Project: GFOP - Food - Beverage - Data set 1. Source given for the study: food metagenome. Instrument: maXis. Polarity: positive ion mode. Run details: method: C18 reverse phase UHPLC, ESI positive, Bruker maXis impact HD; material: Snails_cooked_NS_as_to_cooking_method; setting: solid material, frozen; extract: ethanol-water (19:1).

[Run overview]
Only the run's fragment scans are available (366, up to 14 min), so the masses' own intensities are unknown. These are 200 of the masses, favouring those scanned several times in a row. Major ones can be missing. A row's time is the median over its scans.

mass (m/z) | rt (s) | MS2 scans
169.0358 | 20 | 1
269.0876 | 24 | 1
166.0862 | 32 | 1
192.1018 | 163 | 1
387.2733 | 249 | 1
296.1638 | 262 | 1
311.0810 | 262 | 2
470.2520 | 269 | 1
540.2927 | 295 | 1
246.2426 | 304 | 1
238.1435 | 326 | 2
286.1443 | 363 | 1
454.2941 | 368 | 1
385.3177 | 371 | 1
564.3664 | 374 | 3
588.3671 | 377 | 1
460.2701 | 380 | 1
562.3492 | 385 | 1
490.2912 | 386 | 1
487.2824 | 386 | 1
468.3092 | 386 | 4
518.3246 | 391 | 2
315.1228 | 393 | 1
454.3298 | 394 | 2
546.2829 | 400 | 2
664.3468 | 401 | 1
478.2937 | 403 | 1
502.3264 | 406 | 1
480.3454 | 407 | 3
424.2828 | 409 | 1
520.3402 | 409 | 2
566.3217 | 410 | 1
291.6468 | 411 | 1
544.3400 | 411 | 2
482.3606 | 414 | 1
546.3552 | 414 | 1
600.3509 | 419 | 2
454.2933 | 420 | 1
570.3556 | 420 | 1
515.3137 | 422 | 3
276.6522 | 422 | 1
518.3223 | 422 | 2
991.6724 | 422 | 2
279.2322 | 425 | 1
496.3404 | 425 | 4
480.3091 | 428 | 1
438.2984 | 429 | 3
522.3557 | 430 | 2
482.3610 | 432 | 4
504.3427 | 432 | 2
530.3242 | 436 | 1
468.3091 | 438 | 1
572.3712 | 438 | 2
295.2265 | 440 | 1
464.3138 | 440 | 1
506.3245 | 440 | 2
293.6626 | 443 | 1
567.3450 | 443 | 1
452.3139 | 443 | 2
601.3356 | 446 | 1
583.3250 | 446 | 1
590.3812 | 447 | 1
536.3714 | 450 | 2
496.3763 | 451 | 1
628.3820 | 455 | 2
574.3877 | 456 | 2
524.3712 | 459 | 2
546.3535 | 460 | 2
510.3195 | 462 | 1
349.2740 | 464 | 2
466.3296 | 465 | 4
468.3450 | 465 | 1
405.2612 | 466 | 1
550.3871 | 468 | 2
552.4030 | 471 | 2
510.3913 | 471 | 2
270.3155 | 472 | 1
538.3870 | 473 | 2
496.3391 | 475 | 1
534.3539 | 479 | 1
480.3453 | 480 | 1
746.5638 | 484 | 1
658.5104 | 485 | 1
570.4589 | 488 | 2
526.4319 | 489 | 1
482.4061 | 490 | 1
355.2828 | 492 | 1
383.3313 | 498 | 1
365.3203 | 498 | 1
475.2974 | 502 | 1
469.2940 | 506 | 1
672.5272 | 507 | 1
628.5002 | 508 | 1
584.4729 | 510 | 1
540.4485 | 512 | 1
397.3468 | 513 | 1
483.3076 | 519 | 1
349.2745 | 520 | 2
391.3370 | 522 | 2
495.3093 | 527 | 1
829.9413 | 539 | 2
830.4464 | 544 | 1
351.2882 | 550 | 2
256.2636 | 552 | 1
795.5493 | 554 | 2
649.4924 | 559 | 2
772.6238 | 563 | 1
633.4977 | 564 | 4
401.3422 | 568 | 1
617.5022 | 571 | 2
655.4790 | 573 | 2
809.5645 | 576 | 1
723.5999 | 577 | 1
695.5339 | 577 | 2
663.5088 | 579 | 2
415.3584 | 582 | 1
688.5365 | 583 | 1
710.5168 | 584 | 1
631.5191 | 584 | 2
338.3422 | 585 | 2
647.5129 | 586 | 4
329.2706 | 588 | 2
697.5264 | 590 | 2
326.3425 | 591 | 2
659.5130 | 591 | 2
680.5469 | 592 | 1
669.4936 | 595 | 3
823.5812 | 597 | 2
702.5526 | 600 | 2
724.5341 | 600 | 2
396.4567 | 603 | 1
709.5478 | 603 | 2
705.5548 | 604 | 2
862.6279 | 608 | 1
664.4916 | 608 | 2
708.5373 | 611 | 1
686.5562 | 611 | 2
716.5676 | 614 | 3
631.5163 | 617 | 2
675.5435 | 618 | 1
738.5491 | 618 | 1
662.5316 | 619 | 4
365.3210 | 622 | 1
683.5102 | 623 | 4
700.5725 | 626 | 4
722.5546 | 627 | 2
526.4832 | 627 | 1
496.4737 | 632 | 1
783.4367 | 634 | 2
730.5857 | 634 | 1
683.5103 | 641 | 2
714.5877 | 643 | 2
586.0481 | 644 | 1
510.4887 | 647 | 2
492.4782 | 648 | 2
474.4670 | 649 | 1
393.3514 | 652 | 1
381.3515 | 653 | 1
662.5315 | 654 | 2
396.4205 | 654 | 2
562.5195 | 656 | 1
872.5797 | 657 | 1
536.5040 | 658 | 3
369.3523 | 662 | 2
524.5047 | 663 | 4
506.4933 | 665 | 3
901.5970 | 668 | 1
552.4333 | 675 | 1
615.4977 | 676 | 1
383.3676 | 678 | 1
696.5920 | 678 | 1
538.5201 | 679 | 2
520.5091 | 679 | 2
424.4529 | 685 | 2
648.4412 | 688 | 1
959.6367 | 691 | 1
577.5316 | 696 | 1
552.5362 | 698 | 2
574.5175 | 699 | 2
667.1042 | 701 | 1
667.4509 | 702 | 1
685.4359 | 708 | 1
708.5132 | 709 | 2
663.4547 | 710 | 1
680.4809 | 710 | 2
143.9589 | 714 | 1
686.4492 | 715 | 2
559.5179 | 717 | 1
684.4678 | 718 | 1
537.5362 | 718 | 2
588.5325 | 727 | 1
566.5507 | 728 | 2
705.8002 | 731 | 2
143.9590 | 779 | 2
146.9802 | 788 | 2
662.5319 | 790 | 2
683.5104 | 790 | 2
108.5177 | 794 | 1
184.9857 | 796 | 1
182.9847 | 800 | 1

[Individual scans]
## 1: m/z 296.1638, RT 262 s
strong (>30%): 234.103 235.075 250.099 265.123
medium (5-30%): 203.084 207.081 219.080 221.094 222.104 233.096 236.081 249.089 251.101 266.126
Neutral formula C19H21NO2 ([M+H]+); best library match Nuciferine, SMILES COc1cc2c3c(c1OC)-c1ccccc1CC3N(C)CC2.
Fragment ions: 207.081 C15H11O+ loss of C4H11NO; 219.080 C16H11O+; 233.096 C17H13O+; 234.103 C17H14O+•; 250.099 C17H14O2+•; 265.123 C18H17O2+ loss of CH5N

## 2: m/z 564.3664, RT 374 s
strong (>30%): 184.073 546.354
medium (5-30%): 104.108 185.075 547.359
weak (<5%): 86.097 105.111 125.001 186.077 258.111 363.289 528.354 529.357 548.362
Lipid PC 20:1 (C28H54NO8P, [M+H]+); chains and positions are not fixed. Confidence 0.93.
Fragment ions: 104.108 C5H14NO+; 546.354 C28H53NO7P+ loss of H2O

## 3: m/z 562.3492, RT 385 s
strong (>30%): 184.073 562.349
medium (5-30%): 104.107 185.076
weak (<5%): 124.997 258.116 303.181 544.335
Likely the lipid PC 20:2 (C28H52NO8P, [M+H]+). Confidence 0.81.
Fragment ions: 104.107 C5H14NO+; 562.349 precursor

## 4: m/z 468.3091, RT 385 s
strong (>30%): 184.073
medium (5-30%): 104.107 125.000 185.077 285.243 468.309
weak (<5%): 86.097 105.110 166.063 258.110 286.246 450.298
Level 3: LPC 14:0 | C22H46NO7P | [M+H]+. The spectrum gives chain length, not branching or attachment site.
Fragment ions: 86.097 C5H12N+; 104.107 C5H14NO+; 125.000 C2H6O4P+; 285.243 C17H33O3+; 468.309 precursor

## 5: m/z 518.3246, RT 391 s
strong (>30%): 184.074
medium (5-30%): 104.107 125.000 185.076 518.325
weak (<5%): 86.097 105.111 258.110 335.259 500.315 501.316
Level 3: LPC 18:3 | C26H48NO7P | [M+H]+. Double-bond position and branching are not determined.
Fragment ions: 104.107 C5H14NO+; 125.000 C2H6O4P+; 500.315 C26H47NO6P+ loss of H2O; 518.325 precursor

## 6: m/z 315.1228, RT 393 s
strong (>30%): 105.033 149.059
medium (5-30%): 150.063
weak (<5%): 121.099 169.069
Tentatively Diethylene glycol dibenzoate, O=C(OCCOCCOC(=O)c1ccccc1)c1ccccc1 (C18H18O5, [M+H]+). Confidence 0.69.
Fragment ions: 105.033 C7H5O+; 149.059 C9H9O2+
Chance of each structure for C18H18O5 [M+H]+: Diethylene glycol dibenzoate, O=C(OCCOCCOC(=O)c1ccccc1)c1ccccc1 0.69; none of these 0.31

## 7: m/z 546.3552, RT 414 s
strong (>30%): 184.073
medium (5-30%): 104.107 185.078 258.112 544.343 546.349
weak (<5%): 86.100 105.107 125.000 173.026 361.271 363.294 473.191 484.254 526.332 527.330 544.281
lysophosphatidylcholine; LPC 20:3; C28H52NO7P; [M+H]+. Double-bond position and branching are not determined.
Fragment ions: 104.107 C5H14NO+; 258.112 C15H16NO3+

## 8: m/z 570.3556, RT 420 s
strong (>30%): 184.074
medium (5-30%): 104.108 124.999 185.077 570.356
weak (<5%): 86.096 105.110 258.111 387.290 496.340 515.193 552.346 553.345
Fragments are those of a lysophosphatidylcholine. Mass fits LPC 22:5, C30H52NO7P, as [M+H]+.
Fragment ions: 104.108 C5H14NO+; 124.999 C2H6O4P+; 570.356 precursor

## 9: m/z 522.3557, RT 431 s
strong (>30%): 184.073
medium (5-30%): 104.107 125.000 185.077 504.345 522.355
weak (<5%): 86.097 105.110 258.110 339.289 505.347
Lipid: LPC 18:1 (C26H52NO7P, [M+H]+).
Fragment ions: 104.107 C5H14NO+; 125.000 C2H6O4P+; 339.289 C21H39O3+; 504.345 C26H51NO6P+ loss of H2O; 522.355 precursor

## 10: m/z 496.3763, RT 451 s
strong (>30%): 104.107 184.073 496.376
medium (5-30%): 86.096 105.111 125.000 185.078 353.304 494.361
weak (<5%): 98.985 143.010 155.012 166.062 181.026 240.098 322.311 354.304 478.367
Likely the lipid LPC O-17:0 (C25H54NO6P, [M+H]+). Confidence 0.76.
Fragment ions: 86.096 C5H12N+; 104.107 C5H14NO+; 125.000 C2H6O4P+; 181.026 C5H10O5P+; 353.304 C22H41O3+; 496.376 precursor

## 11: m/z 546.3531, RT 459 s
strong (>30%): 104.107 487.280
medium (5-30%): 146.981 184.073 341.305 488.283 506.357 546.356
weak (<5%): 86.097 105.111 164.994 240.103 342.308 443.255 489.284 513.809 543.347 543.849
C26H54NO7P, seen as [M+Na]+: LPC 18:0. The spectrum gives chain length, not branching or attachment site.
Fragment ions: 86.097 C5H12N+; 104.107 C5H14NO+; 146.981 C2H5NaO4P+; 341.305 C21H41O3+; 487.280 C23H45NaO7P+ loss of C3H9N; 546.356 precursor

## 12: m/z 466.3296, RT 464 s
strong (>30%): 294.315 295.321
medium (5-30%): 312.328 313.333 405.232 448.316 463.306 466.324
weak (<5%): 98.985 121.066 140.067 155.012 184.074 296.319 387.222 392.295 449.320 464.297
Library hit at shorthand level: LPE O-18:1 | C23H48NO6P | [M+H]+.
Fragment ions: 294.315 C20H40N+; 466.324 precursor

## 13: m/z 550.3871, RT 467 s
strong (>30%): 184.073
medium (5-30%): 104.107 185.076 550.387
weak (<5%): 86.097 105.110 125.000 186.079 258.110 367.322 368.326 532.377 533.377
LPC 20:1, C28H56NO7P, [M+H]+; lysophosphatidylcholine by its class-specific fragments.
Fragment ions: 104.107 C5H14NO+; 125.000 C2H6O4P+; 367.322 C23H43O3+; 532.377 C28H55NO6P+ loss of H2O; 550.387 precursor

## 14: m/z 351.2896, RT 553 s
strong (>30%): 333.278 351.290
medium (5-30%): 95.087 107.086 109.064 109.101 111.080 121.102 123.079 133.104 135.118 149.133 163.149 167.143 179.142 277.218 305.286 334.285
[M+H]+ of C22H38O3; a weak lead is 3,4-Dimethyl-5-pentyl-2-furanundecanoic acid, CCCCCc1oc(CCCCCCCCCCC(=O)O)c(C)c1C or something close to it. Confidence 0.52.
Fragment ions: 107.086 C8H11+; 109.064 C7H9O+; 109.101 C8H13+; 111.080 C7H11O+; 121.102 C9H13+; 135.118 C10H15+; 149.133 C11H17+; 167.143 C11H19O+; 333.278 C22H37O2+ loss of H2O; 351.290 precursor
Chance of each structure for C22H38O3 [M+H]+: 3,4-Dimethyl-5-pentyl-2-furanundecanoic acid, CCCCCc1oc(CCCCCCCCCCC(=O)O)c(C)c1C 0.41; 11-(5-hexyl-4-methylfuran-2-yl)undecanoic acid, CCCCCCc1oc(CCCCCCCCCCC(=O)O)cc1C 0.04; none of these 0.55

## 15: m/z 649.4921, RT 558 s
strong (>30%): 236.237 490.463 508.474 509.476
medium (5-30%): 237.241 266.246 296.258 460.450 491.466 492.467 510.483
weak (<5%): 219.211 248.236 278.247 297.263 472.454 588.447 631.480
A weak lead: PE-Cer 32:1;O3, C34H69N2O7P, [M+H]+. Confidence 0.62.
Fragment ions: 236.237 C16H30N+; 296.258 C18H34NO2+; 460.450 C31H58NO+; 490.463 C32H60NO2+; 508.474 C32H62NO3+

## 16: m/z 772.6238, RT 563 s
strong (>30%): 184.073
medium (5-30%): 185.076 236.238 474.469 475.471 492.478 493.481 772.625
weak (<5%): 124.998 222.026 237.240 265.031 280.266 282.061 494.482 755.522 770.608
[M+H]+ of PC O-36:2, C44H86NO7P (rule-based lipid annotation). Only the total of carbons and double bonds is known.
Fragment ions: 236.238 C16H30N+; 474.469 C32H60NO+; 492.478 C32H62NO2+; 772.625 precursor

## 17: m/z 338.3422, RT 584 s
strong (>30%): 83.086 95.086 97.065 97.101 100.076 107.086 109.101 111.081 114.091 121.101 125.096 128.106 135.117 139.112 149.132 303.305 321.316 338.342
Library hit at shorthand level: FA 22:1 amide | C22H43NO | [M+H]+.
Fragment ions: 83.086 C6H11+; 95.086 C7H11+; 97.065 C6H9O+; 97.101 C7H13+; 100.076 C5H10NO+; 107.086 C8H11+; 109.101 C8H13+; 111.081 C7H11O+; 114.091 C6H12NO+; 121.101 C9H13+; 125.096 C8H13O+; 128.106 C7H14NO+; 135.117 C10H15+; 139.112 C9H15O+; 149.132 C11H17+; 303.305 C22H39+ loss of H2O + NH3; 321.316 C22H41O+ loss of NH3; 338.342 precursor

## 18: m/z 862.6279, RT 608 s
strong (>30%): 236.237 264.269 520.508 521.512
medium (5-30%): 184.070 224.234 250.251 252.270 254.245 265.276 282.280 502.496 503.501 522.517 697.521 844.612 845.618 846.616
A weak lead: Hex2Cer 34:1;O2, C46H87NO13, [M+H]+. Confidence 0.60.
Fragment ions: 236.237 C16H30N+; 252.270 C17H34N+; 264.269 C18H34N+; 282.280 C18H36NO+; 520.508 C34H66NO2+; 844.612 C46H86NO12+ loss of H2O

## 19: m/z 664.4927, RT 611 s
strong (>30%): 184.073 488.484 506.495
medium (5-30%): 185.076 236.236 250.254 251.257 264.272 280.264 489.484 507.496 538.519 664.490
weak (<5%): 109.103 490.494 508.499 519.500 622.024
Lipid: PC 27:0 (C35H70NO8P, [M+H]+). Sum composition; the individual chains are not resolved.
Fragment ions: 250.254 C17H32N+; 280.264 C18H34NO+; 488.484 C33H62NO+; 506.495 C33H64NO2+; 538.519 C34H68NO3+; 664.490 precursor

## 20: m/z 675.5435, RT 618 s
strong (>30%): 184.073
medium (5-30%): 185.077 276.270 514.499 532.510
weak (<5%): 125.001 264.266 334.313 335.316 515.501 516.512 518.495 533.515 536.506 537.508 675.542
SM 32:1;O2, C37H75N2O6P, [M+H]+; sphingomyelin by its class-specific fragments.
Fragment ions: 514.499 C35H64NO+; 532.510 C35H66NO2+; 675.542 precursor

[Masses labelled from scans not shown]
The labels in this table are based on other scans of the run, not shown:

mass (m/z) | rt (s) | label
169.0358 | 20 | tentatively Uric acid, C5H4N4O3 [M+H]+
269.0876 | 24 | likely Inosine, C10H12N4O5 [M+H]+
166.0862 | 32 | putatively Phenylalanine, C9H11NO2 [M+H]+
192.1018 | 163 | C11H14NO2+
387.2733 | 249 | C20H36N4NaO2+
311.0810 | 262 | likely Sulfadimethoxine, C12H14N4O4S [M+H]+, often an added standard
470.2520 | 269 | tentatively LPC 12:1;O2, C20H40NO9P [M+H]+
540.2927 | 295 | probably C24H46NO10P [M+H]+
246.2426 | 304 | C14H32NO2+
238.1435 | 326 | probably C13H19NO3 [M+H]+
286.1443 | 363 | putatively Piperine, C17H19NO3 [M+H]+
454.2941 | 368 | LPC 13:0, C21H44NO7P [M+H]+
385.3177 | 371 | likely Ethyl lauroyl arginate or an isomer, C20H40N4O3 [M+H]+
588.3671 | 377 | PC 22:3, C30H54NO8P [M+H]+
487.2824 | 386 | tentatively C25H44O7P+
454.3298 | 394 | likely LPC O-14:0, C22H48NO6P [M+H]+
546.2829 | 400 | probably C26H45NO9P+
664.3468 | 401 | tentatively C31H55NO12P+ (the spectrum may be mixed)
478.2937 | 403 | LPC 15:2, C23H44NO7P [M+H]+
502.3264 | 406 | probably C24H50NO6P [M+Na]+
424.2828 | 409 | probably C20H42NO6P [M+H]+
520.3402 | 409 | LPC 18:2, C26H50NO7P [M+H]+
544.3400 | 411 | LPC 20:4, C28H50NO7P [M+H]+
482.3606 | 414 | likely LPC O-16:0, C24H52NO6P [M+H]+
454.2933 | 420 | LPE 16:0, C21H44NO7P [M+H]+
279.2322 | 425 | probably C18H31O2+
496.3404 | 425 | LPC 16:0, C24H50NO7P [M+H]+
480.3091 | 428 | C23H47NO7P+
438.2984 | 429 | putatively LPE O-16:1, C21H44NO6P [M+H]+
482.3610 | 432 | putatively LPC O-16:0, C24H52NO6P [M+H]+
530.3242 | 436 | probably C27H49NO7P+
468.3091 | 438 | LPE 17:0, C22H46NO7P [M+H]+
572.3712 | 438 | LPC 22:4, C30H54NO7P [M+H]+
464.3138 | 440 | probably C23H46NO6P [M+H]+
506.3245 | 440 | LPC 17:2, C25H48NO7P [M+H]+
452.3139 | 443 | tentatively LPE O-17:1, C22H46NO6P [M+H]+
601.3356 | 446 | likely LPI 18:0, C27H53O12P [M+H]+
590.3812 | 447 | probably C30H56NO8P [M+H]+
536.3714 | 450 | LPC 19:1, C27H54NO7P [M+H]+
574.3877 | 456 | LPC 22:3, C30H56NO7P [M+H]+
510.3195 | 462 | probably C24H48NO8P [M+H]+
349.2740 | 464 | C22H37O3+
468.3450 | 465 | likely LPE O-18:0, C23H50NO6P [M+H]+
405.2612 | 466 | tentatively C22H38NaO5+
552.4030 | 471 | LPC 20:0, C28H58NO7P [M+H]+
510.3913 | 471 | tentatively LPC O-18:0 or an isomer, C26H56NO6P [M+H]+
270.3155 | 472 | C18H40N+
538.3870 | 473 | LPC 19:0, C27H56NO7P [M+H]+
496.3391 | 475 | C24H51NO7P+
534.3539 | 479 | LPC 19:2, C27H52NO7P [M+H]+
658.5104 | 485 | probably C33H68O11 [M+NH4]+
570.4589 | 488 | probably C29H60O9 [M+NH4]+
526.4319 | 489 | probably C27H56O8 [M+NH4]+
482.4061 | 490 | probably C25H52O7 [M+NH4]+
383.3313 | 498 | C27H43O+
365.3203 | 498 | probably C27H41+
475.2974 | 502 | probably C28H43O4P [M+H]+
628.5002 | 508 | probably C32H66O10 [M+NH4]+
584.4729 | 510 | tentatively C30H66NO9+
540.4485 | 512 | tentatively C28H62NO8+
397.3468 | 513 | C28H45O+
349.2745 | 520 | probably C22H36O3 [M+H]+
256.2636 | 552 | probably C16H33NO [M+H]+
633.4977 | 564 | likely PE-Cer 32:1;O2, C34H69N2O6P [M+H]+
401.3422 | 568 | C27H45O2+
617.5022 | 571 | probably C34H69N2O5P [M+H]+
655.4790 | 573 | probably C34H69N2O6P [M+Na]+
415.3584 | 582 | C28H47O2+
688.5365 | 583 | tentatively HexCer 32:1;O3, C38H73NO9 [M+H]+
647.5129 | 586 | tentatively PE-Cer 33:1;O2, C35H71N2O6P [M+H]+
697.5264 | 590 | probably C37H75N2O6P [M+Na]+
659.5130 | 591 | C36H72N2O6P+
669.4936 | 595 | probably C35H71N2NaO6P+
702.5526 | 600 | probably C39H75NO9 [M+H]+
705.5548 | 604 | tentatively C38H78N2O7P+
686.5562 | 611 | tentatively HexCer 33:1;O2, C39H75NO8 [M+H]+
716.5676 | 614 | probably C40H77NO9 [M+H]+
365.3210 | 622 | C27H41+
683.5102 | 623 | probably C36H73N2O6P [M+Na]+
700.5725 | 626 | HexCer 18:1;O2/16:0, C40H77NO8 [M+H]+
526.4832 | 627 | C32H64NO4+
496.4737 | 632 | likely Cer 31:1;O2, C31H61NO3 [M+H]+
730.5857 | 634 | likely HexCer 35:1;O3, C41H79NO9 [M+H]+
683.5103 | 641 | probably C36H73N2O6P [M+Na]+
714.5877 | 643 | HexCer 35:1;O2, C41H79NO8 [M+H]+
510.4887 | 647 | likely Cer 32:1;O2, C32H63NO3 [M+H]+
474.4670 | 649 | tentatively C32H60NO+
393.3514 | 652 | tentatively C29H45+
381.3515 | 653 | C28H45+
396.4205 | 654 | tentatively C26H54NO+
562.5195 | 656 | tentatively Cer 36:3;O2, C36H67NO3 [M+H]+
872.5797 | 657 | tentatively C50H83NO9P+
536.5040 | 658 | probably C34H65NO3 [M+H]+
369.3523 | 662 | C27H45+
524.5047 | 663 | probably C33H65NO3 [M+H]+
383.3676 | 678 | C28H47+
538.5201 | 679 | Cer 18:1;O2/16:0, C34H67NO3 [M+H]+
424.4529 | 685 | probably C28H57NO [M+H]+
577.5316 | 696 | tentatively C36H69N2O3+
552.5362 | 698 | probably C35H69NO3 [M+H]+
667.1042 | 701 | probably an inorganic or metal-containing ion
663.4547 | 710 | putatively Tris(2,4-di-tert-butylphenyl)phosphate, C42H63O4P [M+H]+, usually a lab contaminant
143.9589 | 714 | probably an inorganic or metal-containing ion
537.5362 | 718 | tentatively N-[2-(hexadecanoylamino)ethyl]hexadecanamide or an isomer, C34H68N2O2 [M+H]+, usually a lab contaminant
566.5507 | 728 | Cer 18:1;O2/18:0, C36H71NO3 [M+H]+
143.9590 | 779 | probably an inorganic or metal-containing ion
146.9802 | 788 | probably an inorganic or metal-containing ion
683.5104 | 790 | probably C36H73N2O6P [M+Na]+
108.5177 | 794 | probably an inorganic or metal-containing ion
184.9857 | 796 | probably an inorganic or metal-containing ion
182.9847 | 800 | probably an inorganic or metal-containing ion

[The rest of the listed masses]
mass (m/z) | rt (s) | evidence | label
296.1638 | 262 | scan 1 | putatively Nuciferine, C19H21NO2 [M+H]+
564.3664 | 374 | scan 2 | PC 20:1, C28H54NO8P [M+H]+
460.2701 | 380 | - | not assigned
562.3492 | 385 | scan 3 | likely PC 20:2, C28H52NO8P [M+H]+
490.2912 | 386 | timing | probably [M+Na]+ of the molecule that gives 468.3092 (LPC 14:0)
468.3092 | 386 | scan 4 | LPC 14:0, C22H46NO7P [M+H]+
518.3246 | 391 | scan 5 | LPC 18:3, C26H48NO7P [M+H]+
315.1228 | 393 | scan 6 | tentatively Diethylene glycol dibenzoate, C18H18O5 [M+H]+, usually a lab contaminant
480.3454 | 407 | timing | probably [M+H]+ of the molecule that gives 502.3264 (C24H50NO6P)
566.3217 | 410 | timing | probably [M+Na]+ of the molecule that gives 544.3400 (LPC 20:4)
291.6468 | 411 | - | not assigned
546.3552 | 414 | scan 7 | LPC 20:3, C28H52NO7P [M+H]+
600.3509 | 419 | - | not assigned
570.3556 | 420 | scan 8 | LPC 22:5, C30H52NO7P [M+H]+
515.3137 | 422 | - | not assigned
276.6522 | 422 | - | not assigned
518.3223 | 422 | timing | probably [M+Na]+ of the molecule that gives 496.3404 (LPC 16:0)
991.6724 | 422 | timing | probably [2M+H]+ of the molecule that gives 496.3404 (LPC 16:0)
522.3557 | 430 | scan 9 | LPC 18:1, C26H52NO7P [M+H]+
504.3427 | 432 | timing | probably [M+Na]+ of the molecule that gives 482.3610 (putatively LPC O-16:0)
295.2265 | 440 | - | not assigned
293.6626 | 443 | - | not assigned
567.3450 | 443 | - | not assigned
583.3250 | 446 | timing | probably [M+H-H2O]+ of the molecule that gives 601.3356 (likely LPI 18:0)
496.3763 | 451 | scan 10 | likely LPC O-17:0, C25H54NO6P [M+H]+
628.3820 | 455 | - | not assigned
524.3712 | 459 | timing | probably [M+H]+ of the molecule that gives 546.3535 (putatively LPC 18:0)
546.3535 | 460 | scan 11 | putatively LPC 18:0, C26H54NO7P [M+Na]+
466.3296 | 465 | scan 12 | putatively LPE O-18:1, C23H48NO6P [M+H]+
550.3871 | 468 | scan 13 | LPC 20:1, C28H56NO7P [M+H]+
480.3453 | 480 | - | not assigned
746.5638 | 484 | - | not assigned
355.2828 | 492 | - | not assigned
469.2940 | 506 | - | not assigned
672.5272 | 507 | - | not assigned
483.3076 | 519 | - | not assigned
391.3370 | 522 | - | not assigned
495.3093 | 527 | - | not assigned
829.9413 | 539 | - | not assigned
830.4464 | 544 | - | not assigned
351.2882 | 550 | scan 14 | tentatively 3,4-Dimethyl-5-pentyl-2-furanundecanoic acid or an isomer, C22H38O3 [M+H]+
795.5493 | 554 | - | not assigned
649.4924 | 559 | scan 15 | tentatively PE-Cer 32:1;O3, C34H69N2O7P [M+H]+
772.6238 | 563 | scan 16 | PC O-36:2, C44H86NO7P [M+H]+
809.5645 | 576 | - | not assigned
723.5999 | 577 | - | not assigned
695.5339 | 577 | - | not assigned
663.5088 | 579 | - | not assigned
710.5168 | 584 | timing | probably [M+Na]+ of the molecule that gives 688.5365 (tentatively HexCer 32:1;O3)
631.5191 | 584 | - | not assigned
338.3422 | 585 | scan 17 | putatively FA 22:1 amide, C22H43NO [M+H]+, usually a lab contaminant
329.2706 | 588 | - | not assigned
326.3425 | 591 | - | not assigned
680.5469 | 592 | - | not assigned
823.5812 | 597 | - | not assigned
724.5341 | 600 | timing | probably [M+Na]+ of the molecule that gives 702.5526 (C39H75NO9)
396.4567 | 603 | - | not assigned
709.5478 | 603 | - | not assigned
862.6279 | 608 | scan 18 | tentatively Hex2Cer 34:1;O2, C46H87NO13 [M+H]+
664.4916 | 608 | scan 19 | PC 27:0, C35H70NO8P [M+H]+
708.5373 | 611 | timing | probably [M+Na]+ of the molecule that gives 686.5562 (tentatively HexCer 33:1;O2)
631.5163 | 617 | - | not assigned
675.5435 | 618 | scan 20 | SM 32:1;O2, C37H75N2O6P [M+H]+
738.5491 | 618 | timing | probably [M+Na]+ of the molecule that gives 716.5676 (C40H77NO9)
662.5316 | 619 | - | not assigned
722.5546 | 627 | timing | probably [M+Na]+ of the molecule that gives 700.5725 (HexCer 18:1;O2/16:0)
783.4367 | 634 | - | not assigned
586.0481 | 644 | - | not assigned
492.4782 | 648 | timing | probably [M+H-H2O]+ of the molecule that gives 510.4887 (likely Cer 32:1;O2)
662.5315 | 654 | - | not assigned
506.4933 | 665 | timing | probably [M+H-H2O]+ of the molecule that gives 524.5047 (C33H65NO3)
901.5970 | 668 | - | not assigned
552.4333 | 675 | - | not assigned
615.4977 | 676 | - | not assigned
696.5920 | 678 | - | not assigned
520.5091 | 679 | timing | probably [M+H-H2O]+ of the molecule that gives 538.5201 (Cer 18:1;O2/16:0)
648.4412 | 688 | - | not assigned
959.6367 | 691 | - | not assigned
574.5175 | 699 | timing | probably [M+Na]+ of the molecule that gives 552.5362 (C35H69NO3)
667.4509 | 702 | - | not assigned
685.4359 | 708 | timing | probably [M+Na]+ of the molecule that gives 663.4547 (putatively Tris(2,4-di-tert-butylphenyl)phosphate), usually a lab contaminant
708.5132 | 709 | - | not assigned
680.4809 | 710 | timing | probably [M+NH4]+ of the molecule that gives 663.4547 (putatively Tris(2,4-di-tert-butylphenyl)phosphate), usually a lab contaminant
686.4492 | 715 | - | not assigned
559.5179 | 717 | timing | probably [M+Na]+ of the molecule that gives 537.5362 (tentatively N-[2-(hexadecanoylamino)ethyl]hexadecanamide or an isomer), usually a lab contaminant
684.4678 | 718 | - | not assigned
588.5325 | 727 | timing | probably [M+Na]+ of the molecule that gives 566.5507 (Cer 18:1;O2/18:0)
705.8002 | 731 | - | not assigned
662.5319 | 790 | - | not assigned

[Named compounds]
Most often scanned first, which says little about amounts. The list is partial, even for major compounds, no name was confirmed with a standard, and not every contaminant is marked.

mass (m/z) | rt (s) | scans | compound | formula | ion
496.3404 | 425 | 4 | LPC 16:0 | C24H50NO7P | [M+H]+
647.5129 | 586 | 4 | tentatively PE-Cer 33:1;O2 | C35H71N2O6P | [M+H]+
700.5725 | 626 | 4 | HexCer 18:1;O2/16:0 | C40H77NO8 | [M+H]+
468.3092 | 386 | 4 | LPC 14:0 | C22H46NO7P | [M+H]+
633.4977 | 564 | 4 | likely PE-Cer 32:1;O2 | C34H69N2O6P | [M+H]+
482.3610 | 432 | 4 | putatively LPC O-16:0 | C24H52NO6P | [M+H]+
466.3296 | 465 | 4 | putatively LPE O-18:1 | C23H48NO6P | [M+H]+
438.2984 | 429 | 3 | putatively LPE O-16:1 | C21H44NO6P | [M+H]+
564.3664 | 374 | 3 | PC 20:1 | C28H54NO8P | [M+H]+
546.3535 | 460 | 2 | putatively LPC 18:0 | C26H54NO7P | [M+Na]+
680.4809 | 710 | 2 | putatively Tris(2,4-di-tert-butylphenyl)phosphate, usually a lab contaminant | C42H63O4P | probably [M+NH4]+
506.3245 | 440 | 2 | LPC 17:2 | C25H48NO7P | [M+H]+
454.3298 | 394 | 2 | likely LPC O-14:0 | C22H48NO6P | [M+H]+
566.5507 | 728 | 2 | Cer 18:1;O2/18:0 | C36H71NO3 | [M+H]+
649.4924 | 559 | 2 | tentatively PE-Cer 32:1;O3 | C34H69N2O7P | [M+H]+
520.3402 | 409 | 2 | LPC 18:2 | C26H50NO7P | [M+H]+
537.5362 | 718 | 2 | tentatively N-[2-(hexadecanoylamino)ethyl]hexadecanamide or an isomer, usually a lab contaminant | C34H68N2O2 | [M+H]+
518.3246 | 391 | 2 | LPC 18:3 | C26H48NO7P | [M+H]+
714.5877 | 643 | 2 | HexCer 35:1;O2 | C41H79NO8 | [M+H]+
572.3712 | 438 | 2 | LPC 22:4 | C30H54NO7P | [M+H]+
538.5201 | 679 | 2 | Cer 18:1;O2/16:0 | C34H67NO3 | [M+H]+
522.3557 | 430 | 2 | LPC 18:1 | C26H52NO7P | [M+H]+
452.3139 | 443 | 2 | tentatively LPE O-17:1 | C22H46NO6P | [M+H]+
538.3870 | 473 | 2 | LPC 19:0 | C27H56NO7P | [M+H]+
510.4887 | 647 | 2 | likely Cer 32:1;O2 | C32H63NO3 | [M+H]+
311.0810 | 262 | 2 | likely Sulfadimethoxine, often an added standard | C12H14N4O4S | [M+H]+
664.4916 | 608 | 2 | PC 27:0 | C35H70NO8P | [M+H]+
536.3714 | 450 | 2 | LPC 19:1 | C27H54NO7P | [M+H]+
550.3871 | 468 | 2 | LPC 20:1 | C28H56NO7P | [M+H]+
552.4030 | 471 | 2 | LPC 20:0 | C28H58NO7P | [M+H]+
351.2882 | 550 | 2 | tentatively 3,4-Dimethyl-5-pentyl-2-furanundecanoic acid or an isomer | C22H38O3 | [M+H]+
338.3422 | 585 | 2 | putatively FA 22:1 amide, usually a lab contaminant | C22H43NO | [M+H]+
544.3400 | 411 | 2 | LPC 20:4 | C28H50NO7P | [M+H]+
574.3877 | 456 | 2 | LPC 22:3 | C30H56NO7P | [M+H]+
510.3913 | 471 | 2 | tentatively LPC O-18:0 or an isomer | C26H56NO6P | [M+H]+
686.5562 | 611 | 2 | tentatively HexCer 33:1;O2 | C39H75NO8 | [M+H]+
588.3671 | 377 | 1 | PC 22:3 | C30H54NO8P | [M+H]+
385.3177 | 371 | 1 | likely Ethyl lauroyl arginate or an isomer | C20H40N4O3 | [M+H]+
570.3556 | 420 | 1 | LPC 22:5 | C30H52NO7P | [M+H]+
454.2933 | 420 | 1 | LPE 16:0 | C21H44NO7P | [M+H]+
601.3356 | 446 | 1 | likely LPI 18:0 | C27H53O12P | [M+H]+
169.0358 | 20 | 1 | tentatively Uric acid | C5H4N4O3 | [M+H]+
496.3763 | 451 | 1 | likely LPC O-17:0 | C25H54NO6P | [M+H]+
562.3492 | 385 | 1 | likely PC 20:2 | C28H52NO8P | [M+H]+
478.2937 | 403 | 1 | LPC 15:2 | C23H44NO7P | [M+H]+
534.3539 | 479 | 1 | LPC 19:2 | C27H52NO7P | [M+H]+
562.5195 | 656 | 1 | tentatively Cer 36:3;O2 | C36H67NO3 | [M+H]+
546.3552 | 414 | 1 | LPC 20:3 | C28H52NO7P | [M+H]+
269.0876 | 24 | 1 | likely Inosine | C10H12N4O5 | [M+H]+
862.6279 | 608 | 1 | tentatively Hex2Cer 34:1;O2 | C46H87NO13 | [M+H]+
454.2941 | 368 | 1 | LPC 13:0 | C21H44NO7P | [M+H]+
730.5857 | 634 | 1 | likely HexCer 35:1;O3 | C41H79NO9 | [M+H]+
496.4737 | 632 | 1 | likely Cer 31:1;O2 | C31H61NO3 | [M+H]+
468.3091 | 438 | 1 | LPE 17:0 | C22H46NO7P | [M+H]+
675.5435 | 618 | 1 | SM 32:1;O2 | C37H75N2O6P | [M+H]+
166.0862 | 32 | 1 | putatively Phenylalanine | C9H11NO2 | [M+H]+
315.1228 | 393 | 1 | tentatively Diethylene glycol dibenzoate, usually a lab contaminant | C18H18O5 | [M+H]+
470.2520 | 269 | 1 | tentatively LPC 12:1;O2 | C20H40NO9P | [M+H]+
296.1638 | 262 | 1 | putatively Nuciferine | C19H21NO2 | [M+H]+
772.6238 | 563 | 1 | PC O-36:2 | C44H86NO7P | [M+H]+
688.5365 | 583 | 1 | tentatively HexCer 32:1;O3 | C38H73NO9 | [M+H]+
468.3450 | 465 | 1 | likely LPE O-18:0 | C23H50NO6P | [M+H]+
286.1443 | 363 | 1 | putatively Piperine | C17H19NO3 | [M+H]+